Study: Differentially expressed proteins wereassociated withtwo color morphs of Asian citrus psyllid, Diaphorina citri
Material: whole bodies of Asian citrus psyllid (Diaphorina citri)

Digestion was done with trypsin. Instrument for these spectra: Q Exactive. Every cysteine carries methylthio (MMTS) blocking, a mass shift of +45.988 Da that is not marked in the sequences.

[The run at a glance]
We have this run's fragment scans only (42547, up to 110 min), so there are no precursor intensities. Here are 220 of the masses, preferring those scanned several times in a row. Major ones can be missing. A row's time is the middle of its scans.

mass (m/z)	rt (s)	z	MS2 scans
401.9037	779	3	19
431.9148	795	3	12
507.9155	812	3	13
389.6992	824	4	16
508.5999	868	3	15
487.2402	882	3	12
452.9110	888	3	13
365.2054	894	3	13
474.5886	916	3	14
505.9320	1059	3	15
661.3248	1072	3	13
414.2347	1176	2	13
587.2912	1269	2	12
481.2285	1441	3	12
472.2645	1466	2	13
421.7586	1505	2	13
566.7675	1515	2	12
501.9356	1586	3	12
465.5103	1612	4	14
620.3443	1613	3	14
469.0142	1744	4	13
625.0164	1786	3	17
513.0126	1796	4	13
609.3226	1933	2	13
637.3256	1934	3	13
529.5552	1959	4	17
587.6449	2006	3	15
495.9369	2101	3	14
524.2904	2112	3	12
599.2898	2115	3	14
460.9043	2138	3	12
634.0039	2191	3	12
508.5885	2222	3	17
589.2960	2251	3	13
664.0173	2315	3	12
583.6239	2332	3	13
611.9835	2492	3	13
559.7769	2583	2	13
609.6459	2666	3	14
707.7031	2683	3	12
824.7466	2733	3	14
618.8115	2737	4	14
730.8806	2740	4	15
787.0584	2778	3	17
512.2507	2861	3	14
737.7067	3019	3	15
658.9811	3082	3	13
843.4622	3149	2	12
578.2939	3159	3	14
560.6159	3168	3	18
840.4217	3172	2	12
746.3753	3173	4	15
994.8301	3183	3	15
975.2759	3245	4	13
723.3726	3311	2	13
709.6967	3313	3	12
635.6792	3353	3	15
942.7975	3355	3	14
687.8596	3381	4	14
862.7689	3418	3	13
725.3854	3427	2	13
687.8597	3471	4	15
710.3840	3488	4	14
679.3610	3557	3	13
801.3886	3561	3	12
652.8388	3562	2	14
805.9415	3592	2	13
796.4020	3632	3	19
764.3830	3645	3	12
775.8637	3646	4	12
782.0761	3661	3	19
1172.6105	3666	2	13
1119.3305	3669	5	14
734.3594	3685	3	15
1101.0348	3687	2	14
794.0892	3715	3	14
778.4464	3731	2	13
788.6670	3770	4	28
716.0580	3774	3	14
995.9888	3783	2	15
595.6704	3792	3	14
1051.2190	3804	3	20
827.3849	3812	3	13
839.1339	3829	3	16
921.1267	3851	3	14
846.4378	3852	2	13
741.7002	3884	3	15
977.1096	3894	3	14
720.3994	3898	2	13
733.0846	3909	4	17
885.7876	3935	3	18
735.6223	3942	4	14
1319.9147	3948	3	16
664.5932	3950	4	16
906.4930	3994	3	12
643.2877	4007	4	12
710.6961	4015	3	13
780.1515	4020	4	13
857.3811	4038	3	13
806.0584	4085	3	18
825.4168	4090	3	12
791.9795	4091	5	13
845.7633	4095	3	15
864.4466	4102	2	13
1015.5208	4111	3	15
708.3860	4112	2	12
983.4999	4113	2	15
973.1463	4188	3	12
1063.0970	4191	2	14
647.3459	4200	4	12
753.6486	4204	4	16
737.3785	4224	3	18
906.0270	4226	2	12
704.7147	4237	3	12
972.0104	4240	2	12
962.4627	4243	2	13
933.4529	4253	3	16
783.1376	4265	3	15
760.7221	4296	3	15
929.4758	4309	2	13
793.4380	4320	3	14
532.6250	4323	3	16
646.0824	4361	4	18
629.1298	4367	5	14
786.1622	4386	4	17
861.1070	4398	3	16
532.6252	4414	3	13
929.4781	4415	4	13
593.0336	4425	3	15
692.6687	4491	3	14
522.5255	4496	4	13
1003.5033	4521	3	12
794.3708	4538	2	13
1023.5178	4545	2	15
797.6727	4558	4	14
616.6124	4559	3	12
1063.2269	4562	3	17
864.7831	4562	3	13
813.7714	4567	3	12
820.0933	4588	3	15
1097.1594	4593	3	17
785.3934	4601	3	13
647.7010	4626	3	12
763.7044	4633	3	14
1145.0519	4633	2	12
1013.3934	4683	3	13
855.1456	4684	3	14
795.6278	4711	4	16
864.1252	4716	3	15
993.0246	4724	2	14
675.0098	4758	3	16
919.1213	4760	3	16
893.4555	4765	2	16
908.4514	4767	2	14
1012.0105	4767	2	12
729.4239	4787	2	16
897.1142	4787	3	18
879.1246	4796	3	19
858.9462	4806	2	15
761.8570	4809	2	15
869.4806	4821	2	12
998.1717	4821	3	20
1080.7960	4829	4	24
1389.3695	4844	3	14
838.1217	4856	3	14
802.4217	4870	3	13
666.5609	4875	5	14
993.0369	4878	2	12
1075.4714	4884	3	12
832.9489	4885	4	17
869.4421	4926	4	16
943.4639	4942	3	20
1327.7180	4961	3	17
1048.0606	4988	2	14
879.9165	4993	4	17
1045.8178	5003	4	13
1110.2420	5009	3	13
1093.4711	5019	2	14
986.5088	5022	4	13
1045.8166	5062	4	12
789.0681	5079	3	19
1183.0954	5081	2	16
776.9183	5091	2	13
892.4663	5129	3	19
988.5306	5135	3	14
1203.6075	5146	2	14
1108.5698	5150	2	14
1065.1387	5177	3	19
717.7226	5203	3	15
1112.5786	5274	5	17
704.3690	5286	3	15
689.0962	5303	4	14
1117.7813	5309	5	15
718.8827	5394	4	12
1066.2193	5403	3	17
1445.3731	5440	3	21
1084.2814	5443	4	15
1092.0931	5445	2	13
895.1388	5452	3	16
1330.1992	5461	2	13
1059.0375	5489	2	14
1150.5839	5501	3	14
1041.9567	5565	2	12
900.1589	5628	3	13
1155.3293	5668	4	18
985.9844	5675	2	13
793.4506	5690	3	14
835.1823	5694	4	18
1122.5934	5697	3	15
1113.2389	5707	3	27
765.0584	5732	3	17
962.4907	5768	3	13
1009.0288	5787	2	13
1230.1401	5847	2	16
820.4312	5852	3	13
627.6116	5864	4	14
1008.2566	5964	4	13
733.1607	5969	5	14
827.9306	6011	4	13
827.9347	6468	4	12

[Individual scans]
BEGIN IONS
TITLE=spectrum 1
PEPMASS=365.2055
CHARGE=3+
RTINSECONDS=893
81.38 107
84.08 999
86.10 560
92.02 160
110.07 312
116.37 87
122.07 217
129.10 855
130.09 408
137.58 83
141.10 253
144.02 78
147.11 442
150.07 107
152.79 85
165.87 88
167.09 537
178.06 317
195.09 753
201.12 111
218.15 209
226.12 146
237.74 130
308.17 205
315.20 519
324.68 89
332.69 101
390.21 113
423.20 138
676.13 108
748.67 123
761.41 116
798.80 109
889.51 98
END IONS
What it could be: {"GHLDKLDPAK": 0.99}
Annotated peaks: 84.08: Imm-K-17, 86.10: Imm-L/I, 110.07: Imm-H, 129.10: y1-18, 130.09: y1-17, 147.11: y1, 167.09: a2, 195.09: b2, 201.12: y2-17, 218.15: y2, 308.17: b3, 315.20: y3, 332.69: b6^2+, 390.21: b7^2+, 423.20: b4

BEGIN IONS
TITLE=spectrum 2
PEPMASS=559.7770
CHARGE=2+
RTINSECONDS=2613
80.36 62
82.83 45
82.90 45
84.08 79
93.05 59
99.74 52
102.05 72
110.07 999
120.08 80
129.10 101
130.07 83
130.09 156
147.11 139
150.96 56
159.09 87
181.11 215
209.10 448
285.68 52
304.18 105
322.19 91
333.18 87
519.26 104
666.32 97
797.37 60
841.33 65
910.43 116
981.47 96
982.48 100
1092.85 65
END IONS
What it could be: {"HALMFWGEK": 0.99}
Annotated peaks: 84.08: Imm-K-17, 102.05: Imm-E, 110.07: Imm-H, 120.08: Imm-F, 129.10: y1-18, 130.09: y1-17, 147.11: y1, 159.09: Imm-W, 181.11: a2, 209.10: b2, 304.18: b3-18, 322.19: b3, 333.18: y3, 519.26: y4, 666.32: y5, 797.37: y6, 910.43: y7, 981.47: y8, 982.48: y8 13C

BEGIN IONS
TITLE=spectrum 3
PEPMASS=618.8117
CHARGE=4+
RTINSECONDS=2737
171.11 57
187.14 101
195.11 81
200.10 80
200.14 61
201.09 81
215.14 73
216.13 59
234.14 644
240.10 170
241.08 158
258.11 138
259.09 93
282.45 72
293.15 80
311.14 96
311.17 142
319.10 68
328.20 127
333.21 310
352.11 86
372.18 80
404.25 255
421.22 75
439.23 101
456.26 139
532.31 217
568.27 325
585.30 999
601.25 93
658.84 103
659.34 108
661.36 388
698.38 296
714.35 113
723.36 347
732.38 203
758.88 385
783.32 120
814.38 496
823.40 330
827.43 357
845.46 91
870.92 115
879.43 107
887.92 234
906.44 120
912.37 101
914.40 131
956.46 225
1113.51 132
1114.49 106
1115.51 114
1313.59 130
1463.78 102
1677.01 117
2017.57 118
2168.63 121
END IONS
What it could be: {"KAQQELEEAEERADLAEQAVSK": 0.99}
Annotated peaks: 171.11: AV internal, 200.10: AQ internal, 200.14: b2, 201.09: EA internal, 216.13: y2-18, 234.14: y2, 240.10: QE-18 internal, 241.08: EE-18 internal, 258.11: QE internal, 259.09: EE internal, 293.15: b5^2+, 311.17: b3-17, 328.20: b3, 333.21: y3, 372.18: ELE internal, 404.25: y4, 439.23: b4-17, 456.26: b4, 532.31: y5, 568.27: b5-17, 585.30: b5, 658.84: y12^2+, 659.34: y12^2+ 13C, 661.36: y6, 698.38: b6, 723.36: y13^2+, 732.38: y7, 758.88: y14^2+, 814.38: b14^2+, 823.40: y15^2+, 827.43: b7, 870.92: b15^2+, 887.92: y16^2+, 906.44: b16^2+, 956.46: b8

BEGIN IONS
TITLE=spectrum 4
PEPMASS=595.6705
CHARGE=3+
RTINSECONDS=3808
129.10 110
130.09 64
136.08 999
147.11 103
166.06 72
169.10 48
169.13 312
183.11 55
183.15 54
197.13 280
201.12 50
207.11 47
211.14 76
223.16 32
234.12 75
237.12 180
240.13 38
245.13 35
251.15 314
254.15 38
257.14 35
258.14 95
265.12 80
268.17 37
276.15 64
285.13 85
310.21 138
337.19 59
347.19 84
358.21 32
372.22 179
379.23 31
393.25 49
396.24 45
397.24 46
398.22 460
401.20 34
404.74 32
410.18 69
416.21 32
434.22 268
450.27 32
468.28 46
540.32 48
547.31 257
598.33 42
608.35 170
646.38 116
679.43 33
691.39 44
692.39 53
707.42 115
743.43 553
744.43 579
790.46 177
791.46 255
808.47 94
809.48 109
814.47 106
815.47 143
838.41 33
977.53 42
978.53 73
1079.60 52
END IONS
What it could be: {"IHFPLVTYAPVISAEK": 0.99}
Annotated peaks: 129.10: y1-18, 130.09: y1-17, 136.08: Imm-Y, 147.11: y1, 169.10: AP internal, 169.13: PV-28 internal, 183.11: VT-18 internal, 183.15: PL-28 internal, 197.13: PV internal, 201.12: VT internal, 211.14: PL internal, 223.16: a2, 237.12: TY-28 internal, 245.13: FP internal, 251.15: b2, 257.14: HF-28 internal, 258.14: y2-18, 265.12: TY internal, 268.17: APV internal, 276.15: y2, 285.13: HF internal, 310.21: PLV internal, 347.19: y3, 358.21: FPL internal, 372.22: y7^2+, 397.24: PVIS internal, 398.22: b3, 401.20: ISAE internal, 404.74: b7^2+, 416.21: y4-18, 434.22: y4, 468.28: PVISA internal, 547.31: y5, 608.35: b5, 646.38: y6, 679.43: a6, 707.42: b6, 743.43: y7, 790.46: b7-18, 808.47: b7, 814.47: y8, 977.53: y9

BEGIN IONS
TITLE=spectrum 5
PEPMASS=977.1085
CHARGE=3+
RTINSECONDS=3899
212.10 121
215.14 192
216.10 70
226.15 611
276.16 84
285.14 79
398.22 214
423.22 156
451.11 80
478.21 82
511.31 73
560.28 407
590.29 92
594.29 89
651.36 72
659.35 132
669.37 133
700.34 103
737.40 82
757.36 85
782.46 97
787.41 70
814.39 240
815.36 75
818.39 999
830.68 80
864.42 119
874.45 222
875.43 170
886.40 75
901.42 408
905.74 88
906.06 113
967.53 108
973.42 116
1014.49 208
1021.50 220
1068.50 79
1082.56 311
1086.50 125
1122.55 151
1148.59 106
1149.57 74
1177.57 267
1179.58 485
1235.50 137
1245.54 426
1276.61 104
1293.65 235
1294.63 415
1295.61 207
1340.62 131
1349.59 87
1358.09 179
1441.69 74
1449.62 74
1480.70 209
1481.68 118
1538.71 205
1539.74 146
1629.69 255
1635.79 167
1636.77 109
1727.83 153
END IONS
What it could be: {"TIPKPATNQCSLCWDGTFSQVHFEK": 0.99}
Annotated peaks: 215.14: b2, 276.16: y2, 423.22: y3, 451.11: CWD internal, 560.28: y4, 590.29: y10^2+, 594.29: b11^2+, 659.35: y5, 787.41: y6, 815.36: y13^2+, 874.45: y7, 1021.50: y8, 1122.55: y9, 1179.58: y10, 1245.54: y21^2+, 1276.61: y11-18, 1294.63: y11, 1349.59: y23-17^2+, 1358.09: y23^2+, 1449.62: b13, 1480.70: y12, 1629.69: y13

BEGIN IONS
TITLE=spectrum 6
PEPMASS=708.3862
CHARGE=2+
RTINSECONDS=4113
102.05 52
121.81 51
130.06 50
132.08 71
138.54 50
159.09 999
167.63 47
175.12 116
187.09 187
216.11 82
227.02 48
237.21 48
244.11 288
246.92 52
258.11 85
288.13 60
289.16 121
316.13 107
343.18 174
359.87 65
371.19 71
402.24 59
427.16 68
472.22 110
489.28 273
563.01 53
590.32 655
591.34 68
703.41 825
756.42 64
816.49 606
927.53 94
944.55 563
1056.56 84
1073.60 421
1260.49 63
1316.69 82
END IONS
What it could be: {"VGWEQLLTSINR": 0.99}
Annotated peaks: 102.05: Imm-E, 159.09: Imm-W, 175.12: y1, 216.11: GW-28 internal, 244.11: GW internal, 258.11: EQ internal, 289.16: y2, 316.13: WE internal, 343.18: b3, 371.19: EQL internal, 402.24: y3, 472.22: b4, 489.28: y4, 590.32: y5, 703.41: y6, 816.49: y7, 927.53: y8-17, 944.55: y8, 1056.56: y9-17, 1073.60: y9, 1316.69: y11

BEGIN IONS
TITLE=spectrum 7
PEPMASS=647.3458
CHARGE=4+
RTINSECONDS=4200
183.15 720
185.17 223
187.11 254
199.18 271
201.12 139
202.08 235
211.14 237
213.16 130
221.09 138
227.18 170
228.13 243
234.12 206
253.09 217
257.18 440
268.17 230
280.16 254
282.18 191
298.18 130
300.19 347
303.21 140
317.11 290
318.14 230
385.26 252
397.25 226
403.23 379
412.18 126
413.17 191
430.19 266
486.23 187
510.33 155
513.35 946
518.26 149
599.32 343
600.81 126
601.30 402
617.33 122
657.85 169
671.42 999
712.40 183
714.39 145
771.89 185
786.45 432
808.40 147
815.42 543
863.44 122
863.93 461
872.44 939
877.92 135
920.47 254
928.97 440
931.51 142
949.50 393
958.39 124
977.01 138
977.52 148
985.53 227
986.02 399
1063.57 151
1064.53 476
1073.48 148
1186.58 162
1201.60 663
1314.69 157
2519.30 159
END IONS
What it could be: {"YGPLSVLLNSDLIHDYN[+0.9840]GTPIRK": 0.99}
Annotated peaks: 183.15: PL-28 internal, 185.17: VL-28 internal, 187.11: SV internal, 199.18: LL-28 internal, 201.12: LS internal, 202.08: NS internal, 211.14: PL internal, 213.16: VL internal, 221.09: b2, 227.18: LL internal, 228.13: LN internal, 253.09: HD internal, 257.18: y4^2+, 268.17: GPL internal, 280.16: PLS-18 internal, 282.18: LSV-18 internal, 298.18: PLS internal, 300.19: LSV internal, 303.21: y2, 317.11: NSD internal, 318.14: b3, 397.25: PLSV internal, 430.19: LNSD internal, 510.33: PLSVL internal, 513.35: y4, 518.26: b5, 599.32: b6-18, 601.30: y10^2+, 617.33: b6, 657.85: y11^2+, 671.42: y6, 712.40: b7-18, 714.39: y12^2+, 771.89: y13^2+, 786.45: y7, 815.42: y14^2+, 863.44: y15-18^2+, 863.93: y15-17^2+, 872.44: y15^2+, 920.47: y16-17^2+, 928.97: y16^2+, 931.51: y8-18, 949.50: y8, 977.01: y17-17^2+, 985.53: y17^2+, 1064.53: y9, 1201.60: y10, 1314.69: y11

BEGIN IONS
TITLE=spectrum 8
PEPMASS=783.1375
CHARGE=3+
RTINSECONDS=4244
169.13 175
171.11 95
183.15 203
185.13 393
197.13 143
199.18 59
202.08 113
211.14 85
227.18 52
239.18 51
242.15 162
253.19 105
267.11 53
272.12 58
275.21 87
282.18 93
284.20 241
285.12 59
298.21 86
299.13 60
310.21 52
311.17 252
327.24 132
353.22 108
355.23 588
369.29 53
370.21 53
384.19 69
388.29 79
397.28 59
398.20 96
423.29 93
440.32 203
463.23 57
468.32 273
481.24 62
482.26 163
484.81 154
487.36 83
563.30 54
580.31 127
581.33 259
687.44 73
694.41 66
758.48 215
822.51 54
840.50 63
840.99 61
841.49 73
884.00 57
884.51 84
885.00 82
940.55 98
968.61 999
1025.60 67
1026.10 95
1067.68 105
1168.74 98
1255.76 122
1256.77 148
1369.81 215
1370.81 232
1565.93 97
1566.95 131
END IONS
What it could be: {"ALIGIISNPVNSTVPIAAEVLKK": 0.99}
Annotated peaks: 169.13: PV-28 internal, 171.11: IG internal, 183.15: PI-28 internal, 185.13: b2, 197.13: PV internal, 199.18: LI-28 internal, 202.08: SN internal, 211.14: PI internal, 227.18: LI internal, 272.12: AAE internal, 275.21: y2, 282.18: PIA internal, 284.20: LIG internal, 298.21: b3, 299.13: SNP internal, 310.21: VPI internal, 311.17: NPV internal, 327.24: a4, 353.22: PIAA internal, 355.23: b4, 388.29: y3, 397.28: LIGI internal, 398.20: SNPV internal, 440.32: a5, 468.32: b5, 482.26: PIAAE internal, 484.81: y9^2+, 487.36: y4, 581.33: PIAAEV internal, 687.44: y6, 758.48: y7, 884.00: y17^2+, 940.55: y18^2+, 968.61: y9, 1025.60: y20^2+, 1026.10: y20^2+ 13C, 1067.68: y10, 1168.74: y11, 1255.76: y12, 1256.77: y12 13C, 1369.81: y13, 1370.81: y13 13C, 1565.93: y15, 1566.95: y15 13C

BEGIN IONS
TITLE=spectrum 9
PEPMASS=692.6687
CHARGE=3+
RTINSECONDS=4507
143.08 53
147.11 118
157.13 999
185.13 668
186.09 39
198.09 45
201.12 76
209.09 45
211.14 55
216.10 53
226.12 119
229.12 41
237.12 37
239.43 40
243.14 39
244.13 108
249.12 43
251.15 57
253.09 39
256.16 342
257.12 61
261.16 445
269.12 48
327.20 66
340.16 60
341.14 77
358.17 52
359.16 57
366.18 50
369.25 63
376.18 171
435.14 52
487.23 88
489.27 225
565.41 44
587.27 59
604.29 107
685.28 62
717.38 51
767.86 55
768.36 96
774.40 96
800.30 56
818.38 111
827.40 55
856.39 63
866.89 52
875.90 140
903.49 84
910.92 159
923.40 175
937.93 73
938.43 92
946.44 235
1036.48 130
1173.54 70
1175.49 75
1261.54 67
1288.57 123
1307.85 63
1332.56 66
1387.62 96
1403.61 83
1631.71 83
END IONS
What it could be: {"ALAANTFVDHLCGLDIDNK": 0.99}
Annotated peaks: 143.08: AA internal, 147.11: y1, 157.13: a2, 185.13: b2, 186.09: AN internal, 198.09: NT-18 internal, 201.12: LD-28 internal, 216.10: NT internal, 229.12: LD internal, 244.13: y2-17, 249.12: TF internal, 251.15: HL internal, 253.09: DH internal, 256.16: b3, 257.12: AAN internal, 261.16: y2, 327.20: b4, 358.17: y3-18, 359.16: y3-17, 366.18: DHL internal, 376.18: y3, 435.14: CGLD internal, 489.27: y4, 587.27: y10^2+, 604.29: y5, 717.38: y6, 767.86: y13^2+, 768.36: y13^2+ 13C, 774.40: y7, 818.38: y14^2+, 866.89: y15-17^2+, 910.92: y16^2+, 923.40: y8, 937.93: y17-17^2+, 938.43: y17-17^2+ 13C, 946.44: y17^2+, 1036.48: y9, 1173.54: y10, 1288.57: y11, 1387.62: y12

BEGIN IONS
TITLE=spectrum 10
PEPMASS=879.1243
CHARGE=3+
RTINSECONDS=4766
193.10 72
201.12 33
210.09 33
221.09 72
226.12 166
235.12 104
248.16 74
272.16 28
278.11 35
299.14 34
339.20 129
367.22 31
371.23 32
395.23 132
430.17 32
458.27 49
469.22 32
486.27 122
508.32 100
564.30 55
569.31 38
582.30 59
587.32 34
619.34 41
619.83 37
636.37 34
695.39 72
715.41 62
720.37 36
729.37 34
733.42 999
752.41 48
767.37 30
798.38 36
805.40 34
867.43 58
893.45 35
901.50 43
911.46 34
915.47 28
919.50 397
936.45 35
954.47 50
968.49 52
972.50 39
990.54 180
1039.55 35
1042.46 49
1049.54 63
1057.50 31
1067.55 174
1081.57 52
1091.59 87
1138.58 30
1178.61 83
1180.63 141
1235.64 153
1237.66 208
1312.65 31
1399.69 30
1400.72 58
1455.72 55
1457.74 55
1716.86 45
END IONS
What it could be: {"VGLTDPHFSLIGYGSTAWPQLFTK": 0.99}
Annotated peaks: 193.10: GY-28 internal, 201.12: SL internal, 221.09: GY internal, 226.12: PQ internal, 235.12: PH internal, 248.16: y2, 272.16: GLT internal, 278.11: GYG internal, 339.20: PQL internal, 367.22: y6^2+, 371.23: b4, 395.23: y3, 469.22: PHFS internal, 508.32: y4, 582.30: PHFSL internal, 587.32: PQLFT internal, 636.37: y5, 695.39: PHFSLI internal, 715.41: y6-18, 720.37: b7, 729.37: b14^2+, 733.42: y6, 867.43: b8, 901.50: y7-18, 919.50: y7, 936.45: b9-18, 954.47: b9, 990.54: y8, 1039.55: a10, 1049.54: b10-18, 1067.55: b10, 1091.59: y9, 1178.61: y10, 1180.63: b11, 1235.64: y11, 1237.66: b12, 1400.72: b13, 1455.72: y13, 1457.74: b14, 1716.86: b17

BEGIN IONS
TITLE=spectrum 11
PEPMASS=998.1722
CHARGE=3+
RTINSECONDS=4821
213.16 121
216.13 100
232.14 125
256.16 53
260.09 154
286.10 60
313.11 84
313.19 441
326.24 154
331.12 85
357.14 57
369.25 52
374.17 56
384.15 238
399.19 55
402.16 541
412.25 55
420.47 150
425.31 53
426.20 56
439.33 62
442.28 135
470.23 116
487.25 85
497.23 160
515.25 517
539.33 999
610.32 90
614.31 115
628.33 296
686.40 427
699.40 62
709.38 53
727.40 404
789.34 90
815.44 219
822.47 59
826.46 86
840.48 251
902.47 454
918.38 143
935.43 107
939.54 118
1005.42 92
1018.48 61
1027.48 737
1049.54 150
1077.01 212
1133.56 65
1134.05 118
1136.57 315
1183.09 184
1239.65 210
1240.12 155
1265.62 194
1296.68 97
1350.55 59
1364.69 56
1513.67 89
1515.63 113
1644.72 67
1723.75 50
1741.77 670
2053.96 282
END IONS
What it could be: {"SGDAAIIVLVPSKPMCVESFSEFPPLGR": 0.99}
Annotated peaks: 213.16: IV internal, 216.13: SK internal, 232.14: y2, 256.16: AAI internal, 260.09: b3, 313.11: b4-18, 313.19: PSK internal, 326.24: IIV internal, 331.12: b4, 369.25: AAII internal, 374.17: a5, 384.15: b5-18, 402.16: b5, 412.25: VPSK internal, 425.31: IVLV internal, 439.33: IIVL internal, 442.28: y4, 487.25: a6, 497.23: b6-18, 515.25: b6, 539.33: y5, 610.32: b7-18, 628.33: b7, 686.40: y6, 699.40: a8, 709.38: b8-18, 727.40: b8, 815.44: y7, 822.47: b9-18, 840.48: b9, 902.47: y8, 939.54: b10, 1018.48: y18-18^2+, 1027.48: y18^2+, 1049.54: y9, 1077.01: y19^2+, 1133.56: y20^2+, 1136.57: y10, 1183.09: y21^2+, 1265.62: y11, 1364.69: y12, 1513.67: y13, 1644.72: y14, 1723.75: y15-18, 1741.77: y15, 2053.96: y18

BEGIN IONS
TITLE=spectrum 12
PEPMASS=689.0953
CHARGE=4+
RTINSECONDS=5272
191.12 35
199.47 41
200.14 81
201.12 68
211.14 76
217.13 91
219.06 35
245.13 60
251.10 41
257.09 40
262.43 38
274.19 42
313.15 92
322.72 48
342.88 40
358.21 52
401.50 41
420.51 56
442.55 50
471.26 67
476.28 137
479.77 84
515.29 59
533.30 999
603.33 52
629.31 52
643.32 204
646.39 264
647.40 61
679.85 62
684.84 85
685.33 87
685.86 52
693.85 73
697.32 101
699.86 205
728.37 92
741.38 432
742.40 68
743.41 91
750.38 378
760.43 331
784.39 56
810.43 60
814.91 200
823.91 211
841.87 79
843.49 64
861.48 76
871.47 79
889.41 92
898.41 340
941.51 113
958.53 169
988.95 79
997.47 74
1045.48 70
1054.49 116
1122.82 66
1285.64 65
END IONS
What it could be: {"LPFSHDDRLGFLTFCPTNLGTTVR": 0.99}
Annotated peaks: 201.12: TV internal, 211.14: b2, 217.13: PF-28 internal, 245.13: PF internal, 274.19: y2, 313.15: PTN internal, 358.21: b3, 471.26: y9-17^2+, 476.28: y4, 479.77: y9^2+, 515.29: y5-18, 533.30: y5, 643.32: b11^2+, 646.39: y6, 684.84: p-17^4+, 697.32: b6, 699.86: b12^2+, 741.38: b13-18^2+, 743.41: y7-17, 750.38: b13^2+, 760.43: y7, 814.91: b14-18^2+, 823.91: b14^2+, 861.48: y8, 889.41: b15-18^2+, 898.41: b15^2+, 941.51: y9-17, 958.53: y9, 988.95: b17-17^2+, 997.47: b17^2+, 1045.48: b18-18^2+, 1054.49: b18^2+, 1285.64: b11

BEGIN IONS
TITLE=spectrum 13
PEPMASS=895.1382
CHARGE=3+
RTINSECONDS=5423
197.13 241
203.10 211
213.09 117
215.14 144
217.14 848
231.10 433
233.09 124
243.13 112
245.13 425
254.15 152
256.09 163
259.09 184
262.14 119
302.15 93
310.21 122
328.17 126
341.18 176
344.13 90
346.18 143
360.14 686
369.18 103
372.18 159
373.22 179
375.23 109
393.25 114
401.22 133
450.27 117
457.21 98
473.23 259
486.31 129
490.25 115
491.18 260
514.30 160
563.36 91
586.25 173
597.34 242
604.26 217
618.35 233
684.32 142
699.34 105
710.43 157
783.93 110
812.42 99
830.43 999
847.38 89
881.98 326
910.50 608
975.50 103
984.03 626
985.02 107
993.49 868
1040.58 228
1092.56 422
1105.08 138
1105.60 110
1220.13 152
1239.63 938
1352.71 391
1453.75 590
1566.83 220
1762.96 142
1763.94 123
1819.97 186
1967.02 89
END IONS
What it could be: {"IMTEEIFGPVLTIFVYPDKDLDK": 0.99}
Annotated peaks: 197.13: PV internal, 203.10: TE-28 internal, 213.09: PD internal, 215.14: LT internal, 217.14: a2, 231.10: TE internal, 233.09: MT internal, 243.13: EI internal, 245.13: b2, 254.15: GPV internal, 259.09: EE internal, 262.14: y2, 302.15: FGP internal, 310.21: PVL internal, 328.17: b3-18, 341.18: PDK internal, 346.18: b3, 360.14: TEE internal, 372.18: EEI internal, 375.23: y3, 401.22: FGPV internal, 457.21: b4-18, 473.23: y4-17, 490.25: y4, 491.18: MTEE internal, 604.26: b5, 618.35: y5, 684.32: PDKDLD internal, 699.34: b6-18, 783.93: y13^2+, 812.42: y7-18, 830.43: y7, 881.98: y15^2+, 910.50: y16^2+, 984.03: y17^2+, 993.49: y8, 1040.58: y18^2+, 1092.56: y9, 1105.08: y19^2+, 1220.13: y21^2+, 1239.63: y10, 1352.71: y11, 1453.75: y12, 1566.83: y13, 1762.96: y15, 1819.97: y16

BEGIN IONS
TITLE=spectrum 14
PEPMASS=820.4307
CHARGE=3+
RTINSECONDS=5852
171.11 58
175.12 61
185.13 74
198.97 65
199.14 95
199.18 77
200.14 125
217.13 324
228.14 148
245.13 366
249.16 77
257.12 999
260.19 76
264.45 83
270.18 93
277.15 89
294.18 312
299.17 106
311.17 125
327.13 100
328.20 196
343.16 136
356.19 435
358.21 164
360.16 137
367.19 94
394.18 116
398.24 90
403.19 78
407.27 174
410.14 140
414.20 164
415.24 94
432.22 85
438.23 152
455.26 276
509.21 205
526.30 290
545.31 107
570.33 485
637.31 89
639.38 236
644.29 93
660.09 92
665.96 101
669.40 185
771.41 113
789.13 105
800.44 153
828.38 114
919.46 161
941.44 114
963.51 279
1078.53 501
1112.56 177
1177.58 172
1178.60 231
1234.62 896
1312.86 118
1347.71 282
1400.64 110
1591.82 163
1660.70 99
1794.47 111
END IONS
What it could be: {"GAQVVAINDPFIGVDYMVYLFK": 0.99}
Annotated peaks: 171.11: VA internal, 185.13: AI internal, 199.14: VV internal, 200.14: QV-28 internal, 217.13: PF-28 internal, 228.14: QV internal, 245.13: PF internal, 257.12: b3, 270.18: VVA internal, 277.15: y2-17, 294.18: y2, 299.17: AQV internal, 327.13: NDP internal, 328.20: a4, 343.16: IND internal, 356.19: b4, 358.21: PFI internal, 360.16: DPF internal, 394.18: YMV internal, 407.27: y3, 410.14: DYM internal, 414.20: AIND internal, 438.23: b5-17, 455.26: b5, 509.21: VDYM internal, 526.30: b6, 570.33: y4, 639.38: b7, 669.40: y5, 800.44: y6, 963.51: y7, 1078.53: y8, 1112.56: b11, 1234.62: y10, 1347.71: y11, 1591.82: y13

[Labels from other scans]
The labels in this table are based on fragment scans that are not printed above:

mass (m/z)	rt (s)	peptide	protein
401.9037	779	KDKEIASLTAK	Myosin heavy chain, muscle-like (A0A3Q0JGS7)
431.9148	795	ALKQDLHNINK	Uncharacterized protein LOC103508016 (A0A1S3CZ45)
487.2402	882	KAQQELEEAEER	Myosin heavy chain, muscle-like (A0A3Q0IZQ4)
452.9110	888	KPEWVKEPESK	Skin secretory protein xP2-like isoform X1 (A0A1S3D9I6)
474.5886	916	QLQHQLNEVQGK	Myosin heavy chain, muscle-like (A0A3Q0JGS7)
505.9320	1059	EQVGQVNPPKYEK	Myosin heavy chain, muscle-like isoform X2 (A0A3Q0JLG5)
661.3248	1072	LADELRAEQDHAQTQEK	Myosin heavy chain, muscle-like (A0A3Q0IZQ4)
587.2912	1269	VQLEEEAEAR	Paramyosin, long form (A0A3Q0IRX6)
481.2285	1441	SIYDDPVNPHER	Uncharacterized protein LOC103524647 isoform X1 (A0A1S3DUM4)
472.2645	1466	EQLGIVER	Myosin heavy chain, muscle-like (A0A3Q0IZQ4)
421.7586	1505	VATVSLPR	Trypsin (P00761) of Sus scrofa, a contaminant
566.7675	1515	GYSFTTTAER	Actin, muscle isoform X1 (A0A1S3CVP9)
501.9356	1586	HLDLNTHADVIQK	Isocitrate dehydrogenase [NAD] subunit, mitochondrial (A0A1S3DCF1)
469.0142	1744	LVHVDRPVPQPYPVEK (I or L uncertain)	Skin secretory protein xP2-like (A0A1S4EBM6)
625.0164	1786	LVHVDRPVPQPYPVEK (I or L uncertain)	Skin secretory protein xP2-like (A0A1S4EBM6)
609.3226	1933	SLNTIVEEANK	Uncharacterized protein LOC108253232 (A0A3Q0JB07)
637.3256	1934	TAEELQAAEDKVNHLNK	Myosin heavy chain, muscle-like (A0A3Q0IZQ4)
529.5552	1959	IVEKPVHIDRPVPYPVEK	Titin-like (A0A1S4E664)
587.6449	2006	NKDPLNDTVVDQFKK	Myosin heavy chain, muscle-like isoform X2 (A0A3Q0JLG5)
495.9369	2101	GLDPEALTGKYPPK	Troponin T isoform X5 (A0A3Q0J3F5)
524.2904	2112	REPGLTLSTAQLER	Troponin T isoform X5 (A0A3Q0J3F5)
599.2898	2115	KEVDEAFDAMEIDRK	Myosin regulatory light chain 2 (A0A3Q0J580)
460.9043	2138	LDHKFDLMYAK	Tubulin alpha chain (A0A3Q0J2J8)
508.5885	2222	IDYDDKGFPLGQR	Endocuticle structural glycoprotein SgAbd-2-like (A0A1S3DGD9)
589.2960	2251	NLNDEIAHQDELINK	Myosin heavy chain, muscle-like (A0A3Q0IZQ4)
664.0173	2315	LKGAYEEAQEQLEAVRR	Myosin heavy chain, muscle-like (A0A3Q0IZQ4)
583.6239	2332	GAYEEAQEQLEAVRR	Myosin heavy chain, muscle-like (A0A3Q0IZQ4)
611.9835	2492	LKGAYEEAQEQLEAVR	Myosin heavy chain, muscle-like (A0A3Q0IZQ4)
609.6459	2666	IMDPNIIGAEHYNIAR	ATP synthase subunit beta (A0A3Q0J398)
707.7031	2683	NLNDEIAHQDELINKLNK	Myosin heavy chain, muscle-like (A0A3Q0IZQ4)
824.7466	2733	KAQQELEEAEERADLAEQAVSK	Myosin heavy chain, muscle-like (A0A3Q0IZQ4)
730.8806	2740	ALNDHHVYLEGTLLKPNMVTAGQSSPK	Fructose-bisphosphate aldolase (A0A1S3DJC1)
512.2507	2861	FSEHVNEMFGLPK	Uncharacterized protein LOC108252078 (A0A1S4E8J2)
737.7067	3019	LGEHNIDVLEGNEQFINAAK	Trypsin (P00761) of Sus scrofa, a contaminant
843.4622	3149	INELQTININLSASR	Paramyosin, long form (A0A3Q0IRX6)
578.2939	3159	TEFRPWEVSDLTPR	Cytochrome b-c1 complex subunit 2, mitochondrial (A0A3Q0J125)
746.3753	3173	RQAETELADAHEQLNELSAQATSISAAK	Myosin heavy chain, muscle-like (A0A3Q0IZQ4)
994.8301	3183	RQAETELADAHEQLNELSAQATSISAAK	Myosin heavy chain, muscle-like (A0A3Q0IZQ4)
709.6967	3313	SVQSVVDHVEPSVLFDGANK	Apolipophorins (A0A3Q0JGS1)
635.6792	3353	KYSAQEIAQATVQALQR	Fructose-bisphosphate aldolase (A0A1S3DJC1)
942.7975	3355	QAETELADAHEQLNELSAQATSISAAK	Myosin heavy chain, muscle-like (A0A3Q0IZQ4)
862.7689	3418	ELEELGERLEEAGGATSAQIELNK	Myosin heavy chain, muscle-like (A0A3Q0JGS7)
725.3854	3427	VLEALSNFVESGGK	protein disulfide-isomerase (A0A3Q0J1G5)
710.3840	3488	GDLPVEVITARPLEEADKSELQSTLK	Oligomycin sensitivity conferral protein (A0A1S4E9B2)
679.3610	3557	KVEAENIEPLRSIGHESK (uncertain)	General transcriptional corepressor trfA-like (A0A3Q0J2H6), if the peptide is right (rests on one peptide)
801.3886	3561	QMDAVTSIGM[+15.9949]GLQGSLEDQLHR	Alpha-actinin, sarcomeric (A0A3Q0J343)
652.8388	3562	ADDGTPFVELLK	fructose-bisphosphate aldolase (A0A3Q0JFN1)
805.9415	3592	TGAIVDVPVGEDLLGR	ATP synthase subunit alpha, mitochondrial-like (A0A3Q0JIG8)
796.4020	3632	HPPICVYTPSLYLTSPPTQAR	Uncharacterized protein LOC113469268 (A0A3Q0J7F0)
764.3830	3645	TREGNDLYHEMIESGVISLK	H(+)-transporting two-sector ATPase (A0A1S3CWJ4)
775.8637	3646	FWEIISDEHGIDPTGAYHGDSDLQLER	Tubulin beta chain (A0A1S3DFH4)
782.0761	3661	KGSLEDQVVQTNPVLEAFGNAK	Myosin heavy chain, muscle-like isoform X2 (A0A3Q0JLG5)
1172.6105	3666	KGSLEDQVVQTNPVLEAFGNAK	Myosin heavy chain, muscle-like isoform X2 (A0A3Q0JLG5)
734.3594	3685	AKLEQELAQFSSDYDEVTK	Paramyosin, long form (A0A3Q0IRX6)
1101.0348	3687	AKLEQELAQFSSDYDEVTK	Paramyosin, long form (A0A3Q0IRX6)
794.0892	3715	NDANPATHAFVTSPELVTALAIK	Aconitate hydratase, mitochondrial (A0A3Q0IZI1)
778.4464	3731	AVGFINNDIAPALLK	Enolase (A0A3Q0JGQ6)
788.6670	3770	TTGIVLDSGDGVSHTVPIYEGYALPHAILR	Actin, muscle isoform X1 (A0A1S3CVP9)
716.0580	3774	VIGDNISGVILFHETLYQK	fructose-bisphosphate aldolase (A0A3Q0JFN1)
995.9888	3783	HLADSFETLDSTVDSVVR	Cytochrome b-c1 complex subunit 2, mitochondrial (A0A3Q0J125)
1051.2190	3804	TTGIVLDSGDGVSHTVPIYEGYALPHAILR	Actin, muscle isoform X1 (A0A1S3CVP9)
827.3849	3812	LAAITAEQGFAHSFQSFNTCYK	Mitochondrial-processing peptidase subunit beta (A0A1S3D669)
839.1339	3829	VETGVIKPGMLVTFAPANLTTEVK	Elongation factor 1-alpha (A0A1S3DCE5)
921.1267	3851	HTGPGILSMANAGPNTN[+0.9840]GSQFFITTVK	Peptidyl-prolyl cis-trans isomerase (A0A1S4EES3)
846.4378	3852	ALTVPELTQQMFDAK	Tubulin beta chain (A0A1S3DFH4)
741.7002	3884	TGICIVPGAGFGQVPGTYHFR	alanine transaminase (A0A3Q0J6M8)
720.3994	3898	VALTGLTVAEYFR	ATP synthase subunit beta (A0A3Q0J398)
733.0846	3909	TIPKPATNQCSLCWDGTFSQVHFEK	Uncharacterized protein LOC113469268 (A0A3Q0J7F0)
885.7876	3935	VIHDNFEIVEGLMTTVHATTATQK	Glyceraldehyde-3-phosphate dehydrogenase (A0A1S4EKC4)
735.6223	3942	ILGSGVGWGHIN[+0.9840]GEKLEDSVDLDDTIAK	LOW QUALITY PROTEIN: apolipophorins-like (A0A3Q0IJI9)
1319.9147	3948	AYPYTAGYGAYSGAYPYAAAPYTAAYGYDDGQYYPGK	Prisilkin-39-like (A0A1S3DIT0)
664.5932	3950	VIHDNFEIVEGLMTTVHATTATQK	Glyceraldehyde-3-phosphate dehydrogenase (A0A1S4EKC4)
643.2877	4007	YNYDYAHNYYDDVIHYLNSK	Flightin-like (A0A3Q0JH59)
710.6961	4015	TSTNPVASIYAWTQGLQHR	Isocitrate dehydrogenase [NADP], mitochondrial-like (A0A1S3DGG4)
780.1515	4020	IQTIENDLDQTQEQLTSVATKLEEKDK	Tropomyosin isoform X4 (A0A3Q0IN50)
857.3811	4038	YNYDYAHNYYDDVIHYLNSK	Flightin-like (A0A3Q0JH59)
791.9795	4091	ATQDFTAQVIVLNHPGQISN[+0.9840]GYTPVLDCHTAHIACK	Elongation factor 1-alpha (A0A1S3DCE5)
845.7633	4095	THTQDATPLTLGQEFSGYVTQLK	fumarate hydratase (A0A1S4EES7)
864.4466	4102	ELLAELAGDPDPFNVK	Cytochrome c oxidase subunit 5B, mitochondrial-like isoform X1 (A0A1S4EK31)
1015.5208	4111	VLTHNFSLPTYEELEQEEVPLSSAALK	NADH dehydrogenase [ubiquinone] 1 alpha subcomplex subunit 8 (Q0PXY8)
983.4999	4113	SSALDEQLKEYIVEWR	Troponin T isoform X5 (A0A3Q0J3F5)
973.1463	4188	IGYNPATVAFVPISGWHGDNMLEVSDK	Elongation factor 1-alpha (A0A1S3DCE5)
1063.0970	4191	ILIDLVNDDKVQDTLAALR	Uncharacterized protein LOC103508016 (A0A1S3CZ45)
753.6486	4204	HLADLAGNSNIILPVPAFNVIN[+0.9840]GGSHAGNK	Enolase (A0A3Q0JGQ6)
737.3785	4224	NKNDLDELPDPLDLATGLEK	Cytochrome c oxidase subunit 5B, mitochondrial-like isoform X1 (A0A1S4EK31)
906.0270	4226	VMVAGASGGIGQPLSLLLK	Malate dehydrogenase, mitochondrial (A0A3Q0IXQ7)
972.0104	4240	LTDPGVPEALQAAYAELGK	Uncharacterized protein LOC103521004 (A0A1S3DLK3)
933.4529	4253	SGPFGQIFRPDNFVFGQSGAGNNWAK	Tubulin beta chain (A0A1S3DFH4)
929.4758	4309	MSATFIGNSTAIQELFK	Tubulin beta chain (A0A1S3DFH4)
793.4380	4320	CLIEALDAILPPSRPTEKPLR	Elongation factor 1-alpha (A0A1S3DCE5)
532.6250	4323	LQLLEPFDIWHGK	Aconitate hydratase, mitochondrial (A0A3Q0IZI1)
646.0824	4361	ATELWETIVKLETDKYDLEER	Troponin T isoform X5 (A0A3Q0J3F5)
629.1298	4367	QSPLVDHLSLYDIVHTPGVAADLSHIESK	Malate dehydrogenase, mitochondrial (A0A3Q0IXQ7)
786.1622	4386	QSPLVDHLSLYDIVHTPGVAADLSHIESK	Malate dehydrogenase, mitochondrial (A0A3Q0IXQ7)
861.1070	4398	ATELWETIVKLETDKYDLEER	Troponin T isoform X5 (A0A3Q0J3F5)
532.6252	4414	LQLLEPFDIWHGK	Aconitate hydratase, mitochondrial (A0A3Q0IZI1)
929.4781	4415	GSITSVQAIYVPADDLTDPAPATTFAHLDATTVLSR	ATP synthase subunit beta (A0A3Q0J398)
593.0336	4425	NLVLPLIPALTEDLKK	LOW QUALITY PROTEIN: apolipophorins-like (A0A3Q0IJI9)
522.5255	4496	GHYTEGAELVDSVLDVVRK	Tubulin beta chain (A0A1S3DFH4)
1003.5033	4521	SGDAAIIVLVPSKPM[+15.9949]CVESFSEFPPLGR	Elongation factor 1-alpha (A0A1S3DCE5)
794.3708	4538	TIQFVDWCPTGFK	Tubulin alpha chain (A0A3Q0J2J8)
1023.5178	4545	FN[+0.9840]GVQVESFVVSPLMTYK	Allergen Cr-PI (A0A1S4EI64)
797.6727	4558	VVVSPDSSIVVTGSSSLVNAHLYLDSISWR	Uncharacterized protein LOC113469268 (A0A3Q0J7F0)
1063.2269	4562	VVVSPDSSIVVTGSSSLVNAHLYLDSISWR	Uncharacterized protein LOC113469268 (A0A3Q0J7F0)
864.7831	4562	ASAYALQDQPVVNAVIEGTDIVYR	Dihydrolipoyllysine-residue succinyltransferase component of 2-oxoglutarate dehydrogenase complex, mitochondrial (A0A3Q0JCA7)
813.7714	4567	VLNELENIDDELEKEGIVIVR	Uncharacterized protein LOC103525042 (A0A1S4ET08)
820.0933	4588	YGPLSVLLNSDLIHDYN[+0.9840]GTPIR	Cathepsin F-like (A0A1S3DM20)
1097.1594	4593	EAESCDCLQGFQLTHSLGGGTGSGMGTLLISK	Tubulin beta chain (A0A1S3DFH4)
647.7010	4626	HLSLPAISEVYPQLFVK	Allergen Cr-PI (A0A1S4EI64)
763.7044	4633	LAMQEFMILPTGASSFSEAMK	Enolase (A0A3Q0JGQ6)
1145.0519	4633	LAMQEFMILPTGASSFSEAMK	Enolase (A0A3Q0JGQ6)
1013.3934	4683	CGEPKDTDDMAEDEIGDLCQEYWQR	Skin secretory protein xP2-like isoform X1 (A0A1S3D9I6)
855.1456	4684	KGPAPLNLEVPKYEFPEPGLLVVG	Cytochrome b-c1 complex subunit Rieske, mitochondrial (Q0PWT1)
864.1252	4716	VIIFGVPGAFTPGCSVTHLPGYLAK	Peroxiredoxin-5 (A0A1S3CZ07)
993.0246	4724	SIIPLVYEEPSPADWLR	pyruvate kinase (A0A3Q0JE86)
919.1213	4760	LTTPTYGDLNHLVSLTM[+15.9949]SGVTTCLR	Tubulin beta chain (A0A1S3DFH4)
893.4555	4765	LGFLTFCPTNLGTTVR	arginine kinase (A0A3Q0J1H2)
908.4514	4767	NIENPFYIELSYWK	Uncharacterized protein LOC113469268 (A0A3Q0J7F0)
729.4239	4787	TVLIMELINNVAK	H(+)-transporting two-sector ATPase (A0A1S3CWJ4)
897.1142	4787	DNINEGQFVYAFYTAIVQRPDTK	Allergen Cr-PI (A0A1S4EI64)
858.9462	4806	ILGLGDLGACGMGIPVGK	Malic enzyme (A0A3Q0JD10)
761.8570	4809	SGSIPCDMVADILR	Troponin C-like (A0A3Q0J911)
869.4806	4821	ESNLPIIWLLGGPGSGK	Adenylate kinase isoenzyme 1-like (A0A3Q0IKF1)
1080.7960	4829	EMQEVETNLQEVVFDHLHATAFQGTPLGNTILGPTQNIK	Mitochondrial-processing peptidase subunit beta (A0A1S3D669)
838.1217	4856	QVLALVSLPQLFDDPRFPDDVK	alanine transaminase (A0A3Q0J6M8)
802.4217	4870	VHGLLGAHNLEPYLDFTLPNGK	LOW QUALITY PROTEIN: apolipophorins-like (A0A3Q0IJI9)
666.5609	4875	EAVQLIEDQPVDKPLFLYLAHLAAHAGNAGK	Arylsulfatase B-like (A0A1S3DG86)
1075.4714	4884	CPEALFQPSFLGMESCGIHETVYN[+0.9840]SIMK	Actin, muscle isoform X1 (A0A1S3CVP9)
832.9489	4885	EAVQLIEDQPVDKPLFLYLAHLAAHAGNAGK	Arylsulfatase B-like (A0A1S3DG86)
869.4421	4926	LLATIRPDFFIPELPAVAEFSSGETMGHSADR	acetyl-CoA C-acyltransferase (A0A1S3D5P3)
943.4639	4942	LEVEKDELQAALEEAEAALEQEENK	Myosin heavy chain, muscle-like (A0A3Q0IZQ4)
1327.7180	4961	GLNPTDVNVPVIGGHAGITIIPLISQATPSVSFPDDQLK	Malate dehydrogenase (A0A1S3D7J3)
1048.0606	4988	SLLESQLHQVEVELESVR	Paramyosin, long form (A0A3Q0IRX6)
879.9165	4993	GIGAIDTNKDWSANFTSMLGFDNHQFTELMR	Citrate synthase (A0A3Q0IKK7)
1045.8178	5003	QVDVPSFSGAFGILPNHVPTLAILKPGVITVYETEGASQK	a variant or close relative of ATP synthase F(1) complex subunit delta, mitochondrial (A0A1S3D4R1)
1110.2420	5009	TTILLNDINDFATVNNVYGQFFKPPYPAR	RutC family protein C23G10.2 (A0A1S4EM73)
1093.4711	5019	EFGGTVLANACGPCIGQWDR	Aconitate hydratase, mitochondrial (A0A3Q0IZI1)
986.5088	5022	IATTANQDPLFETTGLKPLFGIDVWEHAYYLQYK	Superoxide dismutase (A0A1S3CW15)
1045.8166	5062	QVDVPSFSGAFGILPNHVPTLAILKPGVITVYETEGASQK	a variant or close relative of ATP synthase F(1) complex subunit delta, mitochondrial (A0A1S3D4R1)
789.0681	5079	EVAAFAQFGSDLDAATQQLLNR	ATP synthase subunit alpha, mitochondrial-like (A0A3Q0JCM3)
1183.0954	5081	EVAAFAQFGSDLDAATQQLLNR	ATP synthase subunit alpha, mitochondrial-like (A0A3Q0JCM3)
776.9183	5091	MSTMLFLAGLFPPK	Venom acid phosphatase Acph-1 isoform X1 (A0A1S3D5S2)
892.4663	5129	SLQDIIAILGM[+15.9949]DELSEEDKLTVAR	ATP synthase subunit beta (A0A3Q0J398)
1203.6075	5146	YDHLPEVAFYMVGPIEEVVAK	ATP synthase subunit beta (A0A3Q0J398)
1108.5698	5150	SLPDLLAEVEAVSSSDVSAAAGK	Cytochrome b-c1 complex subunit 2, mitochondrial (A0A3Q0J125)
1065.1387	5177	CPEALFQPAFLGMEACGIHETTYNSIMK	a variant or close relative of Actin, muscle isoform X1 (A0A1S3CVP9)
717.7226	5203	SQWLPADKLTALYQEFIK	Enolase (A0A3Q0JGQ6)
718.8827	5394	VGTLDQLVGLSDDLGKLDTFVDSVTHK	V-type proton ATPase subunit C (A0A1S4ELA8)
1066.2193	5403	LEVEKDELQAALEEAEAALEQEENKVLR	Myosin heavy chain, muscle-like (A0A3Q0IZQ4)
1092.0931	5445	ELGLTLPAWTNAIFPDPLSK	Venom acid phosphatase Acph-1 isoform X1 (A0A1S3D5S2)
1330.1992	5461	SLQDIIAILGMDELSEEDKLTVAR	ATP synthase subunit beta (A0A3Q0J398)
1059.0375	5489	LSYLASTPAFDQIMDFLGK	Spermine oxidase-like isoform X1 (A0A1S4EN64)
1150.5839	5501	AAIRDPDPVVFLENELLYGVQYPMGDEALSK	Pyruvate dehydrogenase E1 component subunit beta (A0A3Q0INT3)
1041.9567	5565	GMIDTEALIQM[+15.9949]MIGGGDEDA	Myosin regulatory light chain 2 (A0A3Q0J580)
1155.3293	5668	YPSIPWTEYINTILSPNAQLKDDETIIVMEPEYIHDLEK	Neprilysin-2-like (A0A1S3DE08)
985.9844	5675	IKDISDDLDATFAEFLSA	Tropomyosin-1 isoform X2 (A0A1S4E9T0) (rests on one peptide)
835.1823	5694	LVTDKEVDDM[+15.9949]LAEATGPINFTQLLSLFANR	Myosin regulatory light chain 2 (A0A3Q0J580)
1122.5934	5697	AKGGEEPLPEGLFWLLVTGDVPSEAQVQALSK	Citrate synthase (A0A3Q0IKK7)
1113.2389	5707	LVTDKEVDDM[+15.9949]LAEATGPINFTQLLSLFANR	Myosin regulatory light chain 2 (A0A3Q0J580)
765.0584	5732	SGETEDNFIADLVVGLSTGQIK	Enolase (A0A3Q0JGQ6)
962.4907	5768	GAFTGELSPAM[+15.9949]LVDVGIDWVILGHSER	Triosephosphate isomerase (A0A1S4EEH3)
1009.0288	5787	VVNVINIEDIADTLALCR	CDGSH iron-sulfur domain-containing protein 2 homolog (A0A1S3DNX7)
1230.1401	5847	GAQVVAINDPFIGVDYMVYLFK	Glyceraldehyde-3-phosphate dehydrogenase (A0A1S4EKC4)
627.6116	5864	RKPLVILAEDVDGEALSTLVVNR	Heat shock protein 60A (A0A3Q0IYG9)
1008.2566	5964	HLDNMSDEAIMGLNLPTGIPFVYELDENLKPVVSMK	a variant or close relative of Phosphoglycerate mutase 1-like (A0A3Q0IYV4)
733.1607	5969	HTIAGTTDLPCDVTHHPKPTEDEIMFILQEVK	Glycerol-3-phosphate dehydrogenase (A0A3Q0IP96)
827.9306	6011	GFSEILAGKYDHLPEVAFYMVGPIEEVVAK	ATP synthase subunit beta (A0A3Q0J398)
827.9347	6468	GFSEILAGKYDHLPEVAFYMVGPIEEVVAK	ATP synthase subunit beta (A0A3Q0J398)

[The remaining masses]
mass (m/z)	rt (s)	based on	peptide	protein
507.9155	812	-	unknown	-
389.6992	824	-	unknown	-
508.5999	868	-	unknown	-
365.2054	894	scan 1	GHLDKLDPAK	ATP synthase subunit alpha, mitochondrial-like (A0A3Q0JCM3)
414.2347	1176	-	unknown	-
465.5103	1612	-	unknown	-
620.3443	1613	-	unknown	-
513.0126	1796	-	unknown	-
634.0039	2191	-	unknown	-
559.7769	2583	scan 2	HALMFWGEK	Myosin regulatory light chain 2 (A0A3Q0J580)
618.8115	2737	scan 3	KAQQELEEAEERADLAEQAVSK	Myosin heavy chain, muscle-like (A0A3Q0IZQ4)
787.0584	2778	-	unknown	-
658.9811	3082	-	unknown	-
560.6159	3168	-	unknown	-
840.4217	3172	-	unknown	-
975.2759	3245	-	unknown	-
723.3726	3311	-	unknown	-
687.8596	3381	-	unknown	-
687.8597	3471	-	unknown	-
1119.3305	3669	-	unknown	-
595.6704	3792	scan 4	IHFPLVTYAPVISAEK	Tubulin alpha chain (A0A3Q0J2J8)
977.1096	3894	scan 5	TIPKPATNQCSLCWDGTFSQVHFEK	Uncharacterized protein LOC113469268 (A0A3Q0J7F0)
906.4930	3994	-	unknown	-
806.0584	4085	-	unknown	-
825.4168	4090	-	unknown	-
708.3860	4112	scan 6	VGWEQLLTSINR	Alpha-actinin, sarcomeric (A0A3Q0J343)
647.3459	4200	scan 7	YGPLSVLLNSDLIHDYN[+0.9840]GTPIRK	Cathepsin F-like (A0A1S3DM20)
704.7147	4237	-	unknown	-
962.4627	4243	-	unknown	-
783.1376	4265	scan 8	ALIGIISNPVNSTVPIAAEVLKK	Malate dehydrogenase (A0A1S3D7J3)
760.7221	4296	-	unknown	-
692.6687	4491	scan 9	ALAANTFVDHLCGLDIDNK	pyruvate kinase (A0A3Q0JE86)
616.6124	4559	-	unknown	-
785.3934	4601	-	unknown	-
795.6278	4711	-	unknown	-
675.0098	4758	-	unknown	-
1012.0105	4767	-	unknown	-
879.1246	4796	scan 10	VGLTDPHFSLIGYGSTAWPQLFTK	LOW QUALITY PROTEIN: apolipophorins-like (A0A3Q0IJI9)
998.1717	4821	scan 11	SGDAAIIVLVPSKPMCVESFSEFPPLGR	Elongation factor 1-alpha (A0A1S3DCE5)
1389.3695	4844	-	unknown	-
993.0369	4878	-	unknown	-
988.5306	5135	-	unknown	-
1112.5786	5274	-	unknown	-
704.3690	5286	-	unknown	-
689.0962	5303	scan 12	LPFSHDDRLGFLTFCPTNLGTTVR	arginine kinase (A0A3Q0J1H2)
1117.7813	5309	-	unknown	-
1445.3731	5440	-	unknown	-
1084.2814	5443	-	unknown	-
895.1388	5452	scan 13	IMTEEIFGPVLTIFVYPDKDLDK	L-glutamate gamma-semialdehyde dehydrogenase (A0A3Q0J968)
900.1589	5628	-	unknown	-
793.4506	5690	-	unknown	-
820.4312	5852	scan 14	GAQVVAINDPFIGVDYMVYLFK	Glyceraldehyde-3-phosphate dehydrogenase (A0A1S4EKC4)

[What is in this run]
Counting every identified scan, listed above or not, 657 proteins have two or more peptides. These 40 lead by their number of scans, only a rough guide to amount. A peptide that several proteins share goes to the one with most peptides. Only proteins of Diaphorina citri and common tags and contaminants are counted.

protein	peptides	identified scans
Myosin heavy chain, muscle-like (LOC103512418, A0A3Q0IZQ4)	83	2029
Actin, muscle isoform X1 (LOC103506086, A0A1S3CVP9)	33	1198
Myosin heavy chain, muscle-like (LOC103520899, A0A3Q0JGS7)	34	772
LOW QUALITY PROTEIN: apolipophorins-like (LOC103505251, A0A3Q0IJI9)	118	694
Tubulin beta chain (LOC103517423, A0A1S3DFH4)	35	596
ATP synthase subunit beta (LOC103512041, A0A3Q0J398)	14	535
Myosin heavy chain, muscle-like isoform X2 (LOC103524328, A0A3Q0JLG5)	39	510
Paramyosin, long form (LOC103508718, A0A3Q0IRX6)	43	462
H(+)-transporting two-sector ATPase (LOC103506594, A0A1S3CWJ4)	18	444
Aconitate hydratase, mitochondrial (LOC103510188, A0A3Q0IZI1)	38	379
Myosin regulatory light chain 2 (LOC103515034, A0A3Q0J580)	12	369
Troponin T isoform X5 (LOC103514096, A0A3Q0J3F5)	25	352
LOW QUALITY PROTEIN: titin (LOC103524768, A0A3Q0IN52)	94	302
Enolase (LOC103518187, A0A3Q0JGQ6)	24	283
Tubulin alpha chain (LOC103513788, A0A3Q0J2J8)	26	273
arginine kinase (LOC103508767, A0A3Q0J1H2)	20	262
Tropomyosin-1 isoform X1 (LOC103507752, A0A1S4EA30)	29	236
Citrate synthase (LOC103505691, A0A3Q0IKK7)	21	232
Elongation factor 1-alpha (LOC103514985, A0A1S3DCE5)	17	221
Allergen Cr-PI (LOC103514781, A0A1S4EI64)	28	219
Glyceraldehyde-3-phosphate dehydrogenase (LOC103516640, A0A1S4EKC4)	18	208
Mitochondrial-processing peptidase subunit beta (LOC103512280, A0A1S3D669)	19	203
H(+)-transporting two-sector ATPase (LOC103507511, A0A1S3CY29)	25	192
Uncharacterized protein LOC103508016 (LOC103508016, A0A1S3CZ45)	8	192
Alpha-actinin, sarcomeric (LOC103514051, A0A3Q0J343)	29	190
LOW QUALITY PROTEIN: twitchin-like (LOC103512392, A0A3Q0IZK0)	76	188
Arylsulfatase B-like (LOC103517846, A0A1S3DG86)	20	183
Uncharacterized protein LOC103524647 isoform X1 (LOC103524647, A0A1S3DUM4)	14	182
Cytochrome b-c1 complex subunit 2, mitochondrial (LOC103510564, A0A3Q0J125)	18	181
ATP synthase F(1) complex subunit delta, mitochondrial (LOC103511460, A0A1S3D4R1)	7	177
Tropomyosin isoform X4 (LOC103506877, A0A3Q0IN50)	22	172
ATP synthase subunit alpha, mitochondrial-like (LOC108253615, A0A3Q0JCM3)	16	162
Venom acid phosphatase Acph-1 isoform X1 (LOC103511891, A0A1S3D5S2)	19	159
Neprilysin-2-like (LOC103516775, A0A1S3DE08)	21	155
pyruvate kinase (LOC103517401, A0A3Q0JE86)	14	152
Titin-like (LOC103505019, A0A1S4E664)	24	151
Uncharacterized protein LOC113469268 (LOC113469268, A0A3Q0J7F0)	9	149
2-oxoglutarate dehydrogenase complex component E1 (LOC103513217, A0A3Q0J1F0)	14	143
Succinate--CoA ligase [ADP/GDP-forming] subunit alpha, mitochondrial (LOC103506896, A0A1S3CX11)	12	143
Fructose-bisphosphate aldolase (LOC103518844, A0A1S3DJC1)	9	143